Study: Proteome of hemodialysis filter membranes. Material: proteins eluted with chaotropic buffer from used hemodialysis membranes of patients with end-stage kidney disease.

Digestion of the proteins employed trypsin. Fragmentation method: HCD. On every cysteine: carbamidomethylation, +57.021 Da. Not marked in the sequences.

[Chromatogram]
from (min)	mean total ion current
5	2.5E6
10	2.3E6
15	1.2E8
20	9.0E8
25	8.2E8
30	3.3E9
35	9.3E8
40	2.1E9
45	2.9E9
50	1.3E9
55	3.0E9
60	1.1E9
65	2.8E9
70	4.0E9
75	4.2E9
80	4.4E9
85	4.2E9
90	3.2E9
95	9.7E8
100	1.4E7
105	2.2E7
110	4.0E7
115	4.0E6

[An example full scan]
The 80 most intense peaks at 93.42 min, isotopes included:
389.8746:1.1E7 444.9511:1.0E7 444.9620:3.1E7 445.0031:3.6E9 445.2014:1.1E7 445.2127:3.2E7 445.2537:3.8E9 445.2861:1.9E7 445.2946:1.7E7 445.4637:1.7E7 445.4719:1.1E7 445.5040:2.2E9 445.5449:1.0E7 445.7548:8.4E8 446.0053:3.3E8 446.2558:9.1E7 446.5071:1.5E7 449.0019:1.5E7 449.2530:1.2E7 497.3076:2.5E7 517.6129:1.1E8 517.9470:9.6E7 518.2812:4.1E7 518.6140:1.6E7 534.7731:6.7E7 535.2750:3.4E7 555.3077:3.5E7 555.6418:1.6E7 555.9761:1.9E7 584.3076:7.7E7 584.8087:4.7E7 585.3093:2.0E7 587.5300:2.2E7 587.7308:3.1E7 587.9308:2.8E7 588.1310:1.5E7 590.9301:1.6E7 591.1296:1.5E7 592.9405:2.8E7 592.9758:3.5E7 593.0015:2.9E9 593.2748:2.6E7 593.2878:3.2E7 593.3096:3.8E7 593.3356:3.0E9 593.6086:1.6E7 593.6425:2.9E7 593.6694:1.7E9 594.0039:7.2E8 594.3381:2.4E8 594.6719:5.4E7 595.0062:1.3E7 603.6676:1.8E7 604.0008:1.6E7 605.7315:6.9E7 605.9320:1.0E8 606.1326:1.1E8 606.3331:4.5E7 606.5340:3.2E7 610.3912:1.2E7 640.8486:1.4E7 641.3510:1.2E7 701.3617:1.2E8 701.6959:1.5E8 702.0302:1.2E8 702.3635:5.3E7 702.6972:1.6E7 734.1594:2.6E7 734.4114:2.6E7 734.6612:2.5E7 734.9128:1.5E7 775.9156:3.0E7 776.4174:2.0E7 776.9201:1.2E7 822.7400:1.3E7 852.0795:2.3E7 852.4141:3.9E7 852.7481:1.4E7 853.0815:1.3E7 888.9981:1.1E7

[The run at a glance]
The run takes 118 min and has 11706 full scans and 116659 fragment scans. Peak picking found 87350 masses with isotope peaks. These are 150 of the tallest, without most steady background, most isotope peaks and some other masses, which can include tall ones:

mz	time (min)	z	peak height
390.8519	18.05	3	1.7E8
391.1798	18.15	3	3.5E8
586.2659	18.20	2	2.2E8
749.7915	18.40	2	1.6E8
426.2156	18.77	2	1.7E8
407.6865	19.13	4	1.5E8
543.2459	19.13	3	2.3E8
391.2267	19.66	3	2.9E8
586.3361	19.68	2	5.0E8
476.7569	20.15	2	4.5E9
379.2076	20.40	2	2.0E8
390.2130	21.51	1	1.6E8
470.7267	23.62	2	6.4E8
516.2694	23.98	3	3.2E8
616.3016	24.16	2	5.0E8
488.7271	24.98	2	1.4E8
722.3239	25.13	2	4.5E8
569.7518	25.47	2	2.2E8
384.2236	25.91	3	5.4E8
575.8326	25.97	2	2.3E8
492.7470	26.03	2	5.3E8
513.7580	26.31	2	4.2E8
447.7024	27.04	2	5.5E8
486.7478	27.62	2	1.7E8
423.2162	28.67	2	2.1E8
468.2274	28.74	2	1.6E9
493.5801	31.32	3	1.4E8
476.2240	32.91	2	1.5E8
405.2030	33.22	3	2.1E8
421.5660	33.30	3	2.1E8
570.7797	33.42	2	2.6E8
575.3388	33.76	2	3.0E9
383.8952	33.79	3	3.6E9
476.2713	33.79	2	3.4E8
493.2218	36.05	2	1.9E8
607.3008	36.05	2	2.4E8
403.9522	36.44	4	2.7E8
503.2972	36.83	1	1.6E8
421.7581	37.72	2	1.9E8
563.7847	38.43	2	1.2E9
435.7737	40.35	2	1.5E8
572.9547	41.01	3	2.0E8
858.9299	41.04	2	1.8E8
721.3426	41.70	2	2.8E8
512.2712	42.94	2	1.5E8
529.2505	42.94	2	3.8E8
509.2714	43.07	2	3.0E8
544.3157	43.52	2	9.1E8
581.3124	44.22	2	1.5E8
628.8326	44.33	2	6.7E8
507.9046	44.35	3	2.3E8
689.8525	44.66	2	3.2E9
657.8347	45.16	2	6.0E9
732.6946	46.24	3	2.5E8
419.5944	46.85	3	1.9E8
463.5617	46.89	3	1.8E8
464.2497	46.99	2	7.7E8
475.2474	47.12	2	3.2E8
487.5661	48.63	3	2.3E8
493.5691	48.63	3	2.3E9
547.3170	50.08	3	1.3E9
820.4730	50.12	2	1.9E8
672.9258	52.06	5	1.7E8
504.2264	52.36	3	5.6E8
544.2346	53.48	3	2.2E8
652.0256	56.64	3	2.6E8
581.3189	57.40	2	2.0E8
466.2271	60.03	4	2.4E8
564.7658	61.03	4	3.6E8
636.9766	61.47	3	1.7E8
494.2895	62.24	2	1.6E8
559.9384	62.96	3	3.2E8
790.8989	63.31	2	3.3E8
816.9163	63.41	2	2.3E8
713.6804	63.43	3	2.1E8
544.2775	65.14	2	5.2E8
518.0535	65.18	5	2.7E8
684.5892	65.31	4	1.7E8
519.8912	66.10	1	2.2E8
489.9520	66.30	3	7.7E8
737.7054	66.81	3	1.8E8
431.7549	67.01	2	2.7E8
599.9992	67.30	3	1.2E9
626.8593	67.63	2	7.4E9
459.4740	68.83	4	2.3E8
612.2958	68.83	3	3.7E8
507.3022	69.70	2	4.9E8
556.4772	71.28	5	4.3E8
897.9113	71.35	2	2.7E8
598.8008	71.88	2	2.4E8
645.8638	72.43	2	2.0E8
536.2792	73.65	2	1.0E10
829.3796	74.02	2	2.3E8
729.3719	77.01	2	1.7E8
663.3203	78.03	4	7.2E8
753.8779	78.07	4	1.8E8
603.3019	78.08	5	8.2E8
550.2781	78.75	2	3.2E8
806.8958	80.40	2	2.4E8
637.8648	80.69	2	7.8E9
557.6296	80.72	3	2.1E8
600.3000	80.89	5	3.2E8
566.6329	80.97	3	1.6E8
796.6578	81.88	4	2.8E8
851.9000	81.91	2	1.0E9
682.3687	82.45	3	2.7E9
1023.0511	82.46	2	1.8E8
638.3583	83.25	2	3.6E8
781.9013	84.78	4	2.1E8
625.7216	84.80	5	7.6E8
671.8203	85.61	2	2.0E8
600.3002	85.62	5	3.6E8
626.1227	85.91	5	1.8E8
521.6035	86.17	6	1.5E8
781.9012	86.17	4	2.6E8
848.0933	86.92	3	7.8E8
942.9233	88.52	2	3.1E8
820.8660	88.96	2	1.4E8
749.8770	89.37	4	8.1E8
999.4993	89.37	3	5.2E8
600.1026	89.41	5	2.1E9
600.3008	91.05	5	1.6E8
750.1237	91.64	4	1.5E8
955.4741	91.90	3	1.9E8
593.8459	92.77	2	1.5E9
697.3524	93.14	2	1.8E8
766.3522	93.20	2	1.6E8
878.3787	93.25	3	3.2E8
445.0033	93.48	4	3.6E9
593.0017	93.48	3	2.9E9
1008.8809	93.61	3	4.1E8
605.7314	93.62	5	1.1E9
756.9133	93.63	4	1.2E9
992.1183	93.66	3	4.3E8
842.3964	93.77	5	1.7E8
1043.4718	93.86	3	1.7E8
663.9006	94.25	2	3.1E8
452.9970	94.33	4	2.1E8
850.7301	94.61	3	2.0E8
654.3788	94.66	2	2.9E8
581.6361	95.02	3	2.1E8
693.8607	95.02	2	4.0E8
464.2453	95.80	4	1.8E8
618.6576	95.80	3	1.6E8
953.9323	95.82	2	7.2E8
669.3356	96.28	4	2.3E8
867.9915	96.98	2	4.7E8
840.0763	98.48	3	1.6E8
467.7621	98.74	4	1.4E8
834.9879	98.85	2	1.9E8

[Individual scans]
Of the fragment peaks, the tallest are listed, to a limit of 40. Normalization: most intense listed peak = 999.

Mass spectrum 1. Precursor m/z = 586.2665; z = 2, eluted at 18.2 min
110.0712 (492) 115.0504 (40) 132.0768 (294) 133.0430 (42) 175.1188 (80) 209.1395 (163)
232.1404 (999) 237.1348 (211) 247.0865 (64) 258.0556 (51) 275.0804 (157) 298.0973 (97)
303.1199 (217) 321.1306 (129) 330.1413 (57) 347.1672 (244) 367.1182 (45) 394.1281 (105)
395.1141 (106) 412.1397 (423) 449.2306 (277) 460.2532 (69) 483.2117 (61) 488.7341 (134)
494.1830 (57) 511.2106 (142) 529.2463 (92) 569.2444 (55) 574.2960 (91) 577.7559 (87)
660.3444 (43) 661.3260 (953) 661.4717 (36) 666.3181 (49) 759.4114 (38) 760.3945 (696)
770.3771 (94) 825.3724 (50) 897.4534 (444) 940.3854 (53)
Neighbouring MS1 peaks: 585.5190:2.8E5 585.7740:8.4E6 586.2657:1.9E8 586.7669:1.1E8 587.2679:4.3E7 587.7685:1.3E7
Matched peaks:
110.0712  H immonium
133.0430  C(cam) immonium
175.1188  y1
209.1395  internal-HV-CO
232.1404  y2
237.1348  internal-HV
247.0865  a2
258.0556  b2-NH3
275.0804  b2
298.0973  internal-CH
330.1413  y3-NH3
347.1672  y3
394.1281  b3-H2O
395.1141  b3-NH3
412.1397  b3
449.2306  y8 2+
460.2532  y4
483.2117  a4
494.1830  b4-NH3
511.2106  b4
529.2463  y9 2+
574.2960  y5
577.7559  precursor-NH3 2+
661.3260  y6
760.3945  y7
825.3724  b7
897.4534  y8
940.3854  b8
Candidates: {"NCHVSNLN[+0.9840]GR": 0.99}
From: Ficolin-2 (FCN2, Q15485)

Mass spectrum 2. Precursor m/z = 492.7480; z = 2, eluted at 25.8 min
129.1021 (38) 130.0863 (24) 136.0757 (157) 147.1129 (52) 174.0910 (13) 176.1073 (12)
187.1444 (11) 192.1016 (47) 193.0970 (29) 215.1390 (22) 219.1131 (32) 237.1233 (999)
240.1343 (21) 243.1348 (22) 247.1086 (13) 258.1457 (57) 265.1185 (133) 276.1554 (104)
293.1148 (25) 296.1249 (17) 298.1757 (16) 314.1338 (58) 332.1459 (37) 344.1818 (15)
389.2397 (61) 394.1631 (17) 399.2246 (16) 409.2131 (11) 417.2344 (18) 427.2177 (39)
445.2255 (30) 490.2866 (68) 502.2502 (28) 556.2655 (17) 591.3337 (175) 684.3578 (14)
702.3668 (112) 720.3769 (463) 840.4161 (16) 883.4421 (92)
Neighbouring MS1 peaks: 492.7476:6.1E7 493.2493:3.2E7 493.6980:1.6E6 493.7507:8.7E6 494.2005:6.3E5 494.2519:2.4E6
Matched peaks:
129.1021  y1-H2O
130.0863  y1-NH3
136.0757  Y immonium
147.1129  y1
187.1444  internal-TL-CO
215.1390  internal-TL
237.1233  a2
243.1348  internal-LE
247.1086  b2-H2O
258.1457  y2-H2O
265.1185  b2
276.1554  y2
293.1148  internal-YE
314.1338  internal-ETT-H2O
332.1459  internal-ETT
344.1818  internal-TLE
389.2397  y3
394.1631  b3
490.2866  y4
591.3337  y5
702.3668  y6-H2O
720.3769  y6
883.4421  y7
Candidates: {"TYETTLEK": 0.99}
From: Albumin (ALB, P02768)

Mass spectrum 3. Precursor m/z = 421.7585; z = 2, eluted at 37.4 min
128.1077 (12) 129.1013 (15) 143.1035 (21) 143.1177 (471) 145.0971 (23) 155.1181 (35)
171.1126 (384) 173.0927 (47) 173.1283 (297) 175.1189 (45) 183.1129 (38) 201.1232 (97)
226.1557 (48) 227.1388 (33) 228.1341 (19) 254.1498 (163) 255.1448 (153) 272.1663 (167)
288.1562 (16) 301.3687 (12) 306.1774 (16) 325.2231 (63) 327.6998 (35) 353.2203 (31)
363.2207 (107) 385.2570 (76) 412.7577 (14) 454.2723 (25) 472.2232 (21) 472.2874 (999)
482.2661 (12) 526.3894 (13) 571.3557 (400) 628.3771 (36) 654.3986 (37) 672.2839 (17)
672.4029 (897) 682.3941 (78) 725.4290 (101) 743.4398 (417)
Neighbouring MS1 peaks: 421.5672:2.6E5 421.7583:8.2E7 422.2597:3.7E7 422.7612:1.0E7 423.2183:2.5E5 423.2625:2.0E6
Matched peaks:
143.1177  a2
145.0971  internal-AT-CO
171.1126  b2
173.0927  internal-AT
173.1283  internal-TV-CO
175.1189  y1
183.1129  internal-TV-H2O
201.1232  internal-TV
228.1341  y4-NH3 2+
254.1498  b3-H2O
255.1448  y2-NH3
288.1562  internal-TVS
327.6998  y6-H2O 2+
353.2203  b4-H2O
363.2207  y7-H2O 2+
385.2570  y3
454.2723  y4-H2O
472.2874  y4
654.3986  y6-H2O
672.4029  y6
725.4290  y7-H2O
743.4398  y7
Candidates: {"VATVSLPR": 0.99}
From: Trypsin (P00761, Sus scrofa), a common contaminant

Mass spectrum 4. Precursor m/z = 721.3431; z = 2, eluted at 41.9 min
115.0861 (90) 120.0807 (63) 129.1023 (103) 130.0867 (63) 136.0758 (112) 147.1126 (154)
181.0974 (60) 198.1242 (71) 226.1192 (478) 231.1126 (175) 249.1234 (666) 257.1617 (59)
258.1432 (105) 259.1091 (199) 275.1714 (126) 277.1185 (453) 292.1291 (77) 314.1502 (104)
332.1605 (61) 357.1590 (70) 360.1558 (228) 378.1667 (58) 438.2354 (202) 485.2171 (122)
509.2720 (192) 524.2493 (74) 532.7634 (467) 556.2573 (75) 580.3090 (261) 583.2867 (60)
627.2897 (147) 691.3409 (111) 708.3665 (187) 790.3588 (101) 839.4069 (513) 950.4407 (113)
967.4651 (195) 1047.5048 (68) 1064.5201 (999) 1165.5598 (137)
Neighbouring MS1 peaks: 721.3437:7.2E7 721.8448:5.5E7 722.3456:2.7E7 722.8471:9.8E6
Matched peaks:
120.0807  F immonium
129.1023  y1-H2O
130.0867  y1-NH3
136.0758  Y immonium
147.1126  y1
198.1242  internal-PQ-CO
226.1192  internal-PQ
249.1234  a2
257.1617  y2-H2O
258.1432  y2-NH3
259.1091  b2-H2O
275.1714  y2
277.1185  b2
292.1291  internal-YQ
357.1590  internal-PQM
360.1558  b3-H2O
378.1667  b3
438.2354  y3
485.2171  internal-PQMQ
509.2720  y4
524.2493  y9-NH3 2+
532.7634  y9 2+
556.2573  internal-PQMQA
580.3090  y5
583.2867  y10 2+
627.2897  internal-PQMQAA
691.3409  y6-NH3
708.3665  y6
839.4069  y7
950.4407  y8-NH3
967.4651  y8
1064.5201  y9
1165.5598  y10
Candidates: {"EFTPQMQAAYQK": 0.99}
From: Hemoglobin subunit delta (HBD, P02042) (or a close relative)

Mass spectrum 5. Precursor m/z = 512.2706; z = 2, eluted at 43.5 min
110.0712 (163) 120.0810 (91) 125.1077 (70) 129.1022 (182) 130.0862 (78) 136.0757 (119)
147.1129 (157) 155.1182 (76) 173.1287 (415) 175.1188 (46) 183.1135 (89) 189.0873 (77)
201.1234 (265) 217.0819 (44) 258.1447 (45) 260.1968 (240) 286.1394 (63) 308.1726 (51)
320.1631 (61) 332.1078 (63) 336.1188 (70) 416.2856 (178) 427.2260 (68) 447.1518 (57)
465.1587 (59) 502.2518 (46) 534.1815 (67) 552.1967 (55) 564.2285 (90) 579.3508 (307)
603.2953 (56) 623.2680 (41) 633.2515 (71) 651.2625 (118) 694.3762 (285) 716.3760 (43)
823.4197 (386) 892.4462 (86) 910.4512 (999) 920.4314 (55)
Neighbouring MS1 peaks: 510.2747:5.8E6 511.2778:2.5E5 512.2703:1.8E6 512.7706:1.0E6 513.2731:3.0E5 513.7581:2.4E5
Matched peaks:
129.1022  y1-H2O
130.0862  y1-NH3
136.0757  Y immonium
147.1129  y1
173.1287  a2
183.1135  b2-H2O
189.0873  internal-SE-CO
201.1234  b2
217.0819  internal-SE
260.1968  y2
320.1631  internal-YGV
332.1078  internal-SED
336.1188  internal-DYG
416.2856  y4
465.1587  internal-EDYG
579.3508  y5
694.3762  y6
823.4197  y7
892.4462  y8-H2O
910.4512  y8
Candidates: {"LSEDYGVLK": 0.99}
From: Peroxiredoxin-2 (PRDX2, P32119)

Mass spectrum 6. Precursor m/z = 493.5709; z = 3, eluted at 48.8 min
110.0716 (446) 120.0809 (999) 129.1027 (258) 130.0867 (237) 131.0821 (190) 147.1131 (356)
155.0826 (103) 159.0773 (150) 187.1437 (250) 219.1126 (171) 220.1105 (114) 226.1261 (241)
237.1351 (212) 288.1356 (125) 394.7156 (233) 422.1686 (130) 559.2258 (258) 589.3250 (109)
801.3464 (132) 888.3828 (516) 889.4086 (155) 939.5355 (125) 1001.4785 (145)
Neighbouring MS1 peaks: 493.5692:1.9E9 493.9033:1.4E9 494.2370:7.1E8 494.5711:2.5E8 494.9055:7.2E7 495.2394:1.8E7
Matched peaks:
110.0716  H immonium
120.0809  F immonium
129.1027  y1-H2O
130.0867  y1-NH3
131.0821  a2
147.1131  y1
159.0773  b2
219.1126  internal-FA
288.1356  b3-H2O
422.1686  y3
559.2258  y4
801.3464  y6
888.3828  y7
1001.4785  y8
Candidates: {"GTFATLSELHCDK": 0.99}
From: Hemoglobin subunit beta (HBB, P68871) (or a close relative)

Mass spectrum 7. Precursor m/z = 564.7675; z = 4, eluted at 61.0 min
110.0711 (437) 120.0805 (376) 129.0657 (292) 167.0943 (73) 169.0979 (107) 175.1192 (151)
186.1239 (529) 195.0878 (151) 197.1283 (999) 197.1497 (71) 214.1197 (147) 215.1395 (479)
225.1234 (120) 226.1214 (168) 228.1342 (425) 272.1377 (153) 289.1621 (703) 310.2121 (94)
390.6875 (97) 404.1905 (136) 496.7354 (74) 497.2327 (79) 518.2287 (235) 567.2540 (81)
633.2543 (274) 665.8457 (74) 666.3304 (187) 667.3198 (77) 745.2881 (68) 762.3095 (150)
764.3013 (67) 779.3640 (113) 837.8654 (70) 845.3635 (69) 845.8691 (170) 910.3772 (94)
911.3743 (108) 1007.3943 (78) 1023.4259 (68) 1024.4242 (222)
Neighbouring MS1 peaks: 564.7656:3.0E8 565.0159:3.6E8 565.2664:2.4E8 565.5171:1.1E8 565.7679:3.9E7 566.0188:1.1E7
Matched peaks:
110.0711  H immonium
120.0805  F immonium
167.0943  internal-GH-CO
175.1192  y1
186.1239  internal-NV-CO
195.0878  internal-GH
214.1197  internal-NV
215.1395  a2
225.1234  b2-H2O
228.1342  internal-IN
272.1377  y2-NH3
289.1621  y2
404.1905  y3
518.2287  y4
633.2543  y5
745.2881  y6-NH3
762.3095  y6
1023.4259  y8
Candidates: {"EIINVGHSFHVNFEDNDNR": 0.90}
From: Carbonic anhydrase 1 (CA1, P00915)

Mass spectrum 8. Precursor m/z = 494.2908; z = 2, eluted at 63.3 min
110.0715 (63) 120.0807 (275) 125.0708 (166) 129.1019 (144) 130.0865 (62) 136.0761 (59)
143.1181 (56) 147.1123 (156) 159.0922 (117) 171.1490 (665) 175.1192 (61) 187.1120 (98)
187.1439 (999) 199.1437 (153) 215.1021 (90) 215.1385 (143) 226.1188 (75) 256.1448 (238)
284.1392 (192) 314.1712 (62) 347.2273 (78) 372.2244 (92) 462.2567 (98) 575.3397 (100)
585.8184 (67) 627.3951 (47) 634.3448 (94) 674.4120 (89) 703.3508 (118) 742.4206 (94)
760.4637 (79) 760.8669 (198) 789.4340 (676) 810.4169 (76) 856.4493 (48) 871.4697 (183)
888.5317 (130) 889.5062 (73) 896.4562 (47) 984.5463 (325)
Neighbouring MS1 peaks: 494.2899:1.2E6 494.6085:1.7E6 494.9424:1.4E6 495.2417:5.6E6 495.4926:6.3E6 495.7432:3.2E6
Matched peaks:
129.1019  y1-H2O
130.0865  y1-NH3
147.1123  y1
171.1490  a2
199.1437  b2
314.1712  b3
347.2273  y3
462.2567  y4
575.3397  y5
674.4120  y6
789.4340  y7
871.4697  y8-NH3
Candidates: {"VVDVLDSIK": 0.99}
From: Carbonic anhydrase 2 (CA2, P00918)
Apparently also in the isolation window: TIPWLEDRVPQK (3+, m/z 494.61): b2 215.1385, y3 372.2244, y5 627.3951, y6 742.4206, y8 984.5463

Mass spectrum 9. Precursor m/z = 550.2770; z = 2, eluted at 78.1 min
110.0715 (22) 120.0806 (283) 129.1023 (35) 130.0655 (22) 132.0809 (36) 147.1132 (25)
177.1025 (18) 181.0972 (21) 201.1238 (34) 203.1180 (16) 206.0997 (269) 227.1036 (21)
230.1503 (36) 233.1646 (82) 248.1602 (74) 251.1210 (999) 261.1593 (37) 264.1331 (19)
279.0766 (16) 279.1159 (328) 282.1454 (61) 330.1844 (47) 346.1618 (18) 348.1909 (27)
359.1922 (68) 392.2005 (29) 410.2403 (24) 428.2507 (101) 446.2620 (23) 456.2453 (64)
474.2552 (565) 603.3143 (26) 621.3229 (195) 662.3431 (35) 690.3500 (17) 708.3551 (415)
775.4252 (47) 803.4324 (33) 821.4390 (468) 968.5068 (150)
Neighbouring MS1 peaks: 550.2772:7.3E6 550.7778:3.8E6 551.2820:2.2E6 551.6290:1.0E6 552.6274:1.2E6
Matched peaks:
120.0806  F immonium
201.1238  internal-VT
233.1646  internal-FL-CO
251.1210  a2
261.1593  internal-FL
279.1159  b2
346.1618  y5-NH3 2+
392.2005  b3
690.3500  y5-H2O
708.3551  y5
803.4324  y6-H2O
821.4390  y6
968.5068  y7
Candidates: {"MFLWM[+15.9949]VTR": 0.85, "other": 0.15}
From: Myosin-4 (MYH4, Q9Y623) (or a close relative)

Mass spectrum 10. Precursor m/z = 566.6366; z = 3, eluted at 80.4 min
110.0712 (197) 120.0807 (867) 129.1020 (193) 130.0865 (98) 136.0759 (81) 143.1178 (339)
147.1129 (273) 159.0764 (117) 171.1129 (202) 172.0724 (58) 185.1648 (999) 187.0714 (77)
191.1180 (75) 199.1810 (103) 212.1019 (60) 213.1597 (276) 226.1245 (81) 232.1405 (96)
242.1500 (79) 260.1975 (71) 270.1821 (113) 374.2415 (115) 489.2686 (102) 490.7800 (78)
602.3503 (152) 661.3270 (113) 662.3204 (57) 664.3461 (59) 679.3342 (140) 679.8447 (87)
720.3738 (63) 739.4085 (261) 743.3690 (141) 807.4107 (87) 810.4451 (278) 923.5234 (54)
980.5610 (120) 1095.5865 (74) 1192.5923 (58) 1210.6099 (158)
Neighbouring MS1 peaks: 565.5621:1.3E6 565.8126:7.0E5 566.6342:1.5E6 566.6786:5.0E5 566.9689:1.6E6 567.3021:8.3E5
Matched peaks:
120.0807  F immonium
129.1020  y1-H2O
130.0865  y1-NH3
136.0759  Y immonium
143.1178  internal-IG-CO
147.1129  y1
159.0764  internal-GE-CO
171.1129  internal-IG
185.1648  a2
187.0714  internal-GE
213.1597  b2
242.1500  internal-IGA
260.1975  y2
270.1821  b3
679.3342  y12 2+
739.4085  y6
743.3690  y14 2+
Candidates: {"VIGAGEFGEVYKGMLK": 0.90}
From: Ephrin type-A receptor 2 (EPHA2, P29317)

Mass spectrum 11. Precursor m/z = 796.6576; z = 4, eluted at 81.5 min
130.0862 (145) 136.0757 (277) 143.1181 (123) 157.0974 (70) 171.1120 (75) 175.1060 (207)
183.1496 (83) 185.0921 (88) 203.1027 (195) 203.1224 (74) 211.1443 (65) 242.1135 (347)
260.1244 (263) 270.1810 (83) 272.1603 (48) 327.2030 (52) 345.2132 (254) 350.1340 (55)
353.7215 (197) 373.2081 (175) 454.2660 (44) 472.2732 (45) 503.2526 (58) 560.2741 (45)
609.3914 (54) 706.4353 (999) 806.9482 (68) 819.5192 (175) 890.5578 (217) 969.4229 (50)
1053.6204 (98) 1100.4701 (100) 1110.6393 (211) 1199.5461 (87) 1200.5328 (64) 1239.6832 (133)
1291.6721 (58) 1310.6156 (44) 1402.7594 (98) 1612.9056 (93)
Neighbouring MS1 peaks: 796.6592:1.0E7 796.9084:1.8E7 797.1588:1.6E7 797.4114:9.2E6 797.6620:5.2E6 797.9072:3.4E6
Matched peaks:
136.0757  Y immonium
143.1181  internal-GI-CO
157.0974  internal-GV
171.1120  internal-GI
175.1060  a2
183.1496  internal-PI-CO
185.0921  b2-H2O
203.1027  b2
211.1443  internal-PI
242.1135  b3-H2O
260.1244  b3
270.1810  internal-GIV
272.1603  internal-TGI
345.2132  a4
350.1340  internal-YEG
353.7215  y6 2+
373.2081  b4
454.2660  b5-H2O
472.2732  b5
503.2526  internal-PIYE
560.2741  internal-PIYEG
706.4353  y6
806.9482  y14 2+
819.5192  y7
890.5578  y8
1053.6204  y9
1110.6393  y10
1239.6832  y11
1402.7594  y12
Candidates: {"TTGIVMDSGDGVTHTVPIYEGYALPHAILR": 0.90}
From: Actin, cytoplasmic 1 (ACTB, P60709) (or a close relative)

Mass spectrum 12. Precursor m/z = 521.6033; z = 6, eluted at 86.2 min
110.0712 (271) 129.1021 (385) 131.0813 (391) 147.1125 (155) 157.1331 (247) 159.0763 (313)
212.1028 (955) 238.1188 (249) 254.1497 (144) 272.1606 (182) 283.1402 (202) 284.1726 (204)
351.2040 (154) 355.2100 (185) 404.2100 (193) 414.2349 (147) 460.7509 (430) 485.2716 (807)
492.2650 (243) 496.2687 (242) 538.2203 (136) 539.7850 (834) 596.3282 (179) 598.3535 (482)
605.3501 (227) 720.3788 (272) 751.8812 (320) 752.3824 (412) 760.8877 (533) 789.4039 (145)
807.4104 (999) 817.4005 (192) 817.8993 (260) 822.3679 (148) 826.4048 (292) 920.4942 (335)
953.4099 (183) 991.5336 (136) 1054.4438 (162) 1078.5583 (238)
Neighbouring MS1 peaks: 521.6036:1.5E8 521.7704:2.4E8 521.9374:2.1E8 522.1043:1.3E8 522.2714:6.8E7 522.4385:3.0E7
Matched peaks:
110.0712  H immonium
129.1021  y1-H2O
131.0813  internal-SA-CO
147.1125  y1
159.0763  internal-SA
212.1028  internal-PN
254.1497  internal-ALS-H2O
272.1606  internal-ALS
283.1402  internal-PNA
284.1726  y2
355.2100  y3
404.2100  y7 2+
414.2349  b4
460.7509  y8 2+
485.2716  b5
492.2650  y4
496.2687  y9 2+
539.7850  y10 2+
596.3282  b12 2+
598.3535  b6
605.3501  y5
720.3788  y6
751.8812  b15-H2O 2+
752.3824  b15-NH3 2+
760.8877  b15 2+
789.4039  y7-H2O
807.4104  y7
817.4005  b16-H2O 2+
817.8993  b16-NH3 2+
826.4048  b16 2+
920.4942  y8
991.5336  y9
1078.5583  y10
Candidates: {"KVADALTNAVAHVDDMPNALSALSDLHAHK": 0.99}
From: Hemoglobin subunit alpha (HBA1, P69905) (or a close relative)

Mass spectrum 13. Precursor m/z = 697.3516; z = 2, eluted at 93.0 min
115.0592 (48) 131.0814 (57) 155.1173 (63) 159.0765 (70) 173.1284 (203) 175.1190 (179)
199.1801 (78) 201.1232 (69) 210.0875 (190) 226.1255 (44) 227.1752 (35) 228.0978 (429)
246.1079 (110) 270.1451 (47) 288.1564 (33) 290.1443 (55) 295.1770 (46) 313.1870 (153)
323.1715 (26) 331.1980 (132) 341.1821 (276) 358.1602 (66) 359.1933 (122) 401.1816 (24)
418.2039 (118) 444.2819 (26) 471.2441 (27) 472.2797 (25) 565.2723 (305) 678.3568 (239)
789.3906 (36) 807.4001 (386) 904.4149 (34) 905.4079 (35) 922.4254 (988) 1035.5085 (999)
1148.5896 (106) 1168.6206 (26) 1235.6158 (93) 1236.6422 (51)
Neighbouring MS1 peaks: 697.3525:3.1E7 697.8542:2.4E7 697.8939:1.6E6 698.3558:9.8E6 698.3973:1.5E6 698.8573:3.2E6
Matched peaks:
131.0814  a2
159.0765  b2
173.1284  internal-SI-CO
175.1190  y1
199.1801  internal-II-CO
201.1232  internal-SI
227.1752  internal-II
228.0978  b3-H2O
246.1079  b3
270.1451  internal-SSI-H2O
288.1564  internal-SSI
290.1443  y2
331.1980  a4
341.1821  b4-H2O
358.1602  internal-IDE
359.1933  b4
401.1816  y3-NH3
418.2039  y3
444.2819  a5
471.2441  internal-IIDE
472.2797  b5
565.2723  y4
678.3568  y5
789.3906  y6-H2O
807.4001  y6
904.4149  y7-H2O
905.4079  y7-NH3
922.4254  y7
1035.5085  y8
1148.5896  y9
1235.6158  y10
Candidates: {"ASSIIDELFQDR": 0.99}
From: Clusterin (CLU, P10909)

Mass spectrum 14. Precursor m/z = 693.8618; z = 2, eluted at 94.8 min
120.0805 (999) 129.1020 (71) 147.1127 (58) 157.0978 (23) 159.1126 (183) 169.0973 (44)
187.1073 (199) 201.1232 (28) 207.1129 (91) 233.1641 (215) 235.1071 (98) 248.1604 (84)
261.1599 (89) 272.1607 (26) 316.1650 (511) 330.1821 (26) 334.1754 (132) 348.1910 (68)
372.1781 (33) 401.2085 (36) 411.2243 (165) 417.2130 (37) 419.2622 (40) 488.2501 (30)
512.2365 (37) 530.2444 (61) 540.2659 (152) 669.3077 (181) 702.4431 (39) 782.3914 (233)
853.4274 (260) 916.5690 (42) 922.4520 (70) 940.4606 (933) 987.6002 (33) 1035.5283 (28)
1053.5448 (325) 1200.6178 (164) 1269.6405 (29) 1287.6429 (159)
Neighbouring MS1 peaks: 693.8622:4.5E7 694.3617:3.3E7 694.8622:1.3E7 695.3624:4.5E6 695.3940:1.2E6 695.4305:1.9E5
Matched peaks:
120.0805  F immonium
129.1020  y1-H2O
147.1127  y1
159.1126  a2
169.0973  b2-H2O
187.1073  b2
201.1232  internal-LS
207.1129  internal-SF-CO
233.1641  internal-FL-CO
235.1071  internal-SF
248.1604  y2
261.1599  internal-FL
272.1607  internal-LSA
316.1650  b3-H2O
330.1821  internal-SFL-H2O
334.1754  b3
348.1910  internal-SFL
372.1781  internal-LEE
411.2243  y3
540.2659  y4
669.3077  y5
782.3914  y6
853.4274  y7
922.4520  y8-H2O
940.4606  y8
1035.5283  y9-H2O
1053.5448  y9
1200.6178  y10
1269.6405  y11-H2O
1287.6429  y11
Candidates: {"VSFLSALEEYTK": 0.99}
From: Apolipoprotein A-I (APOA1, P02647)

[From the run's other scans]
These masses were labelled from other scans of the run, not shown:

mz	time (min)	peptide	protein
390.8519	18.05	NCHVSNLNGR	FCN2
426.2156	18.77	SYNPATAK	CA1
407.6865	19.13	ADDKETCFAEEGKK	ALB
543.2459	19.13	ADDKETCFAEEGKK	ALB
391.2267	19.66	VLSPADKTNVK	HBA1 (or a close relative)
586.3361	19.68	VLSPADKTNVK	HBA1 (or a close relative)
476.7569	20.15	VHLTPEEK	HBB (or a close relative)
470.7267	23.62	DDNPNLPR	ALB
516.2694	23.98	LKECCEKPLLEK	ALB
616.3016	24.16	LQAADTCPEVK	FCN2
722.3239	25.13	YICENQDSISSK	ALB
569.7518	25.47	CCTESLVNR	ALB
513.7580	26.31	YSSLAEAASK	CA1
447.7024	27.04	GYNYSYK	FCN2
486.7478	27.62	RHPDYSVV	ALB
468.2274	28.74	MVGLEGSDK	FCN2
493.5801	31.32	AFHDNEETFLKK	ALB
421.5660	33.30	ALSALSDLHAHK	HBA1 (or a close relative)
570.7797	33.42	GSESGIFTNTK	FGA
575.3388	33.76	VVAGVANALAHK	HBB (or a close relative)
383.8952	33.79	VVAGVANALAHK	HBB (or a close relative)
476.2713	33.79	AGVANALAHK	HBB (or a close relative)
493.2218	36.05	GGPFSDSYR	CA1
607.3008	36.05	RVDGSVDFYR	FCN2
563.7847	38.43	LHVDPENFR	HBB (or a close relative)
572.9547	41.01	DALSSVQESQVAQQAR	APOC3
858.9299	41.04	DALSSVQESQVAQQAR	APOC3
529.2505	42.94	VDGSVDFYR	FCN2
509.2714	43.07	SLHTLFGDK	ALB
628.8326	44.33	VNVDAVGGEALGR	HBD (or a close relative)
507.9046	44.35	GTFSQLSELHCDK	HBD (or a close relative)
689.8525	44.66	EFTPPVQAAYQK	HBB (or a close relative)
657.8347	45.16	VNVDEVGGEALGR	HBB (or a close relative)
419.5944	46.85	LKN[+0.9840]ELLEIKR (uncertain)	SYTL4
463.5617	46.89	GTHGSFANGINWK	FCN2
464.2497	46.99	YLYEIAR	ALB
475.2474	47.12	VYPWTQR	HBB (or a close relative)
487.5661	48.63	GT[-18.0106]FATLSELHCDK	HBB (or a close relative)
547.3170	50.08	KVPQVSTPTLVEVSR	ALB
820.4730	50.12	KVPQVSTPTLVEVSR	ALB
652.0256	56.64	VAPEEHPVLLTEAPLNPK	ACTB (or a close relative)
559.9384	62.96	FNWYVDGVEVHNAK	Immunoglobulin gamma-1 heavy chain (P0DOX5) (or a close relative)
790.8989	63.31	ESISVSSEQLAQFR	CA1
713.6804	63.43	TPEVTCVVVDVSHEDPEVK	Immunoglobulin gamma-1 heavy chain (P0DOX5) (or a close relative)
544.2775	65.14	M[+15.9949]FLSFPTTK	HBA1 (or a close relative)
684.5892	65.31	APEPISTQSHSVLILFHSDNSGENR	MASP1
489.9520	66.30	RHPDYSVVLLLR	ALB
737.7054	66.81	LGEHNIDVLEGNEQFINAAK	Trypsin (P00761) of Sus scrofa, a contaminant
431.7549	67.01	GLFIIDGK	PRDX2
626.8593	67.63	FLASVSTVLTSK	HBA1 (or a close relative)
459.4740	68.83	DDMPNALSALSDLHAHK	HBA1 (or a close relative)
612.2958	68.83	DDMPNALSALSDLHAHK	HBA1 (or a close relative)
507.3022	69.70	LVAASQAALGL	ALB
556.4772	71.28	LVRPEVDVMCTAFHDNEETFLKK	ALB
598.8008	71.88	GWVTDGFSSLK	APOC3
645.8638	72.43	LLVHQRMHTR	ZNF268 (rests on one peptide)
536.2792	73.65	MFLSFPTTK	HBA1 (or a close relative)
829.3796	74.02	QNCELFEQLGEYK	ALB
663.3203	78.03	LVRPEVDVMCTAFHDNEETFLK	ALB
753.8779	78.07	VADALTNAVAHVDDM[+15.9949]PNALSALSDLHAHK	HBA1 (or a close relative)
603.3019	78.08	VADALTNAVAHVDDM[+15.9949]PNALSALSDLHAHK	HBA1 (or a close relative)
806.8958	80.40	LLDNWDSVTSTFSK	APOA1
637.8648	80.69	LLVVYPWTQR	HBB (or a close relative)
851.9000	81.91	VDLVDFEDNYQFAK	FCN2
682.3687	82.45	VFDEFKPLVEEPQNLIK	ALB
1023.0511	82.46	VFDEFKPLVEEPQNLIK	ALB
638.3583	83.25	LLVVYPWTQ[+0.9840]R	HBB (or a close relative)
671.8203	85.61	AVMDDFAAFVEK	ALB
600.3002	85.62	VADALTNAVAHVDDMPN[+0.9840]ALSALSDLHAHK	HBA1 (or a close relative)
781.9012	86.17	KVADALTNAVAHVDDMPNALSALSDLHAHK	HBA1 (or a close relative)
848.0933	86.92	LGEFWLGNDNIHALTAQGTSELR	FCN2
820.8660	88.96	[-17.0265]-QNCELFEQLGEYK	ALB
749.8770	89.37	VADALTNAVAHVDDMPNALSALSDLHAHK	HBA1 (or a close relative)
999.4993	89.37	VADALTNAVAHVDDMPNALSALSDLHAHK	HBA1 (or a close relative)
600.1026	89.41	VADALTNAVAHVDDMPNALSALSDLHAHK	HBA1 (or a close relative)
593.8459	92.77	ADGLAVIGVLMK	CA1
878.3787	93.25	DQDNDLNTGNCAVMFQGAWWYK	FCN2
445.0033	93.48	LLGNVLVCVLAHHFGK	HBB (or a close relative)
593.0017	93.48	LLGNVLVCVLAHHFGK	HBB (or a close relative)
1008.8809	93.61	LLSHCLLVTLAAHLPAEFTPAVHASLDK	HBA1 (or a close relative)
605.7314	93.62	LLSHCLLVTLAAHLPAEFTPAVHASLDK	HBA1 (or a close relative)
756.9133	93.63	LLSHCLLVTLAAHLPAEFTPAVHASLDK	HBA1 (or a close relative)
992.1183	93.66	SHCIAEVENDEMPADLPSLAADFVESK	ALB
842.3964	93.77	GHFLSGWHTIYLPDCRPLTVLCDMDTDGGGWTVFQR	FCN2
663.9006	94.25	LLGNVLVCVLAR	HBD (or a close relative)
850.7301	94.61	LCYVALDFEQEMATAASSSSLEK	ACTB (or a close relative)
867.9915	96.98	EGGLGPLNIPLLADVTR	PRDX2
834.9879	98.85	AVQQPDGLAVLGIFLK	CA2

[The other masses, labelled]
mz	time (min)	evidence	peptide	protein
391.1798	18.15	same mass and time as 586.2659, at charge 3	NCHVSNLN[+0.9840]GR	FCN2
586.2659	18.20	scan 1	NCHVSNLN[+0.9840]GR	FCN2
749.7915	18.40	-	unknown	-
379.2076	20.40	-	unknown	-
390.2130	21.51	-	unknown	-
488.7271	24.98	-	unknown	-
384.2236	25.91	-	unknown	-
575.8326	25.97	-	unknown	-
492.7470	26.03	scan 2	TYETTLEK	ALB
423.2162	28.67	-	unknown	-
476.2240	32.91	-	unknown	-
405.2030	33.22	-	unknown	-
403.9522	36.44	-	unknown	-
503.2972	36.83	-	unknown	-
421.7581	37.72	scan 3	VATVSLPR	Trypsin (P00761) of Sus scrofa, a contaminant
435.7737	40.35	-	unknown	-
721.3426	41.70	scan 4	EFTPQMQAAYQK	HBD (or a close relative)
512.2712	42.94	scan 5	LSEDYGVLK	PRDX2
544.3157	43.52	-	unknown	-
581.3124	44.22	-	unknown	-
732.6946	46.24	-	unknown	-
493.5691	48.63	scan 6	GTFATLSELHCDK	HBB (or a close relative)
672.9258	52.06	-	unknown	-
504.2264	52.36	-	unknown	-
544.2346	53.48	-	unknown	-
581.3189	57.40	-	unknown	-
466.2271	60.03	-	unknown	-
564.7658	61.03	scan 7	EIINVGHSFHVNFEDNDNR	CA1
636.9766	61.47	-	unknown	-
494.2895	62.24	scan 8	VVDVLDSIK	CA2
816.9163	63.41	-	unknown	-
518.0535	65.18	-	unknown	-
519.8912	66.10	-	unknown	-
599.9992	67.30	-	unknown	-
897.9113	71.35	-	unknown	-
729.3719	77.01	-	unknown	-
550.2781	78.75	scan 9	MFLWM[+15.9949]VTR	MYH4 (or a close relative)
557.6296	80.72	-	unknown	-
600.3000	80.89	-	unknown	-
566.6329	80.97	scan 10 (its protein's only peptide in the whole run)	VIGAGEFGEVYKGMLK	EPHA2 (rests on one peptide)
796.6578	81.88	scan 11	TTGIVMDSGDGVTHTVPIYEGYALPHAILR	ACTB (or a close relative)
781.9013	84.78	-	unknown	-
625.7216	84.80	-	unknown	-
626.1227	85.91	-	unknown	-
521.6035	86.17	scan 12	KVADALTNAVAHVDDMPNALSALSDLHAHK	HBA1 (or a close relative)
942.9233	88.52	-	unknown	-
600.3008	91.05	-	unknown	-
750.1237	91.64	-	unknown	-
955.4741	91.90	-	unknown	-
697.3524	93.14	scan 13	ASSIIDELFQDR	CLU
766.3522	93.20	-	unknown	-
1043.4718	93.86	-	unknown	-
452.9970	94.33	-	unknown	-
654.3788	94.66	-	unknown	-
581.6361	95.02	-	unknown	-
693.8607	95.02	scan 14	VSFLSALEEYTK	APOA1
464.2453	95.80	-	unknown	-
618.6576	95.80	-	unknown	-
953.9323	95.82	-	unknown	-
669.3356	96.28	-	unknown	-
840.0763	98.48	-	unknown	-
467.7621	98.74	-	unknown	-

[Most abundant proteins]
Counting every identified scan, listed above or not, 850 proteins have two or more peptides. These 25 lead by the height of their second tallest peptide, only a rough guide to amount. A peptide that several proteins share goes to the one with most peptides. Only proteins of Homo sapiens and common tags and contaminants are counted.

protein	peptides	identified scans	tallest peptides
Hemoglobin subunit alpha (HBA1, P69905)	105	955	1.0E10 7.4E9 3.6E9
Hemoglobin subunit beta (HBB, P68871)	90	803	7.8E9 7.3E9 6.0E9
Albumin (ALB, P02768)	180	587	2.7E9 1.5E9 1.3E9
Ficolin-2 (FCN2, Q15485)	82	244	1.6E9 1.0E9 7.8E8
Carbonic anhydrase 1 (CA1, P00915)	54	164	1.5E9 1.0E9 4.2E8
Hemoglobin subunit delta (HBD, P02042)	18	67	6.7E8 3.1E8 2.8E8
Actin, cytoplasmic 1 (ACTB, P60709)	54	136	2.8E8 2.7E8 2.6E8
Peroxiredoxin-2 (PRDX2, P32119)	27	69	4.7E8 2.7E8 2.1E8
Apolipoprotein A-I (APOA1, P02647)	42	96	4.0E8 2.4E8 1.3E8
Immunoglobulin gamma-1 heavy chain (P0DOX5)	45	123	3.2E8 2.2E8 2.1E8
Apolipoprotein C-III (APOC3, P02656)	21	59	2.4E8 2.0E8 8.1E7
Trypsin (P00761, Sus scrofa), a common contaminant	6	30	1.9E8 1.8E8 9.7E7
Clusterin (CLU, P10909)	35	85	1.8E8 1.6E8 1.2E8
Carbonic anhydrase 2 (CA2, P00918)	22	60	1.9E8 1.6E8 5.6E7
Fibrinogen alpha chain (FGA, P02671)	80	179	2.6E8 1.3E8 1.1E8
Mannan-binding lectin serine protease 1 (MASP1, P48740)	58	151	1.7E8 1.2E8 1.1E8
Complement C3 (C3, P01024)	167	397	1.1E8 1.1E8 9.6E7
Apolipoprotein A-IV (APOA4, P06727)	34	65	1.3E8 8.9E7 4.7E7
Mannan-binding lectin serine protease 2 (MASP2, O00187)	31	50	1.1E8 8.3E7 5.1E7
Fibrinogen beta chain (FGB, P02675)	55	125	8.5E7 7.7E7 4.4E7
Filamin-A (FLNA, P21333)	135	255	8.2E7 6.3E7 4.6E7
Flavin reductase (NADPH) (BLVRB, P30043)	12	38	9.4E7 6.0E7 2.8E7
Serotransferrin (TF, P02787)	46	87	7.2E7 5.9E7 3.1E7
Alpha-actinin-1 (ACTN1, P12814)	73	134	6.5E7 5.8E7 4.4E7
Fibrinogen gamma chain (FGG, P02679)	40	83	6.9E7 5.6E7 5.5E7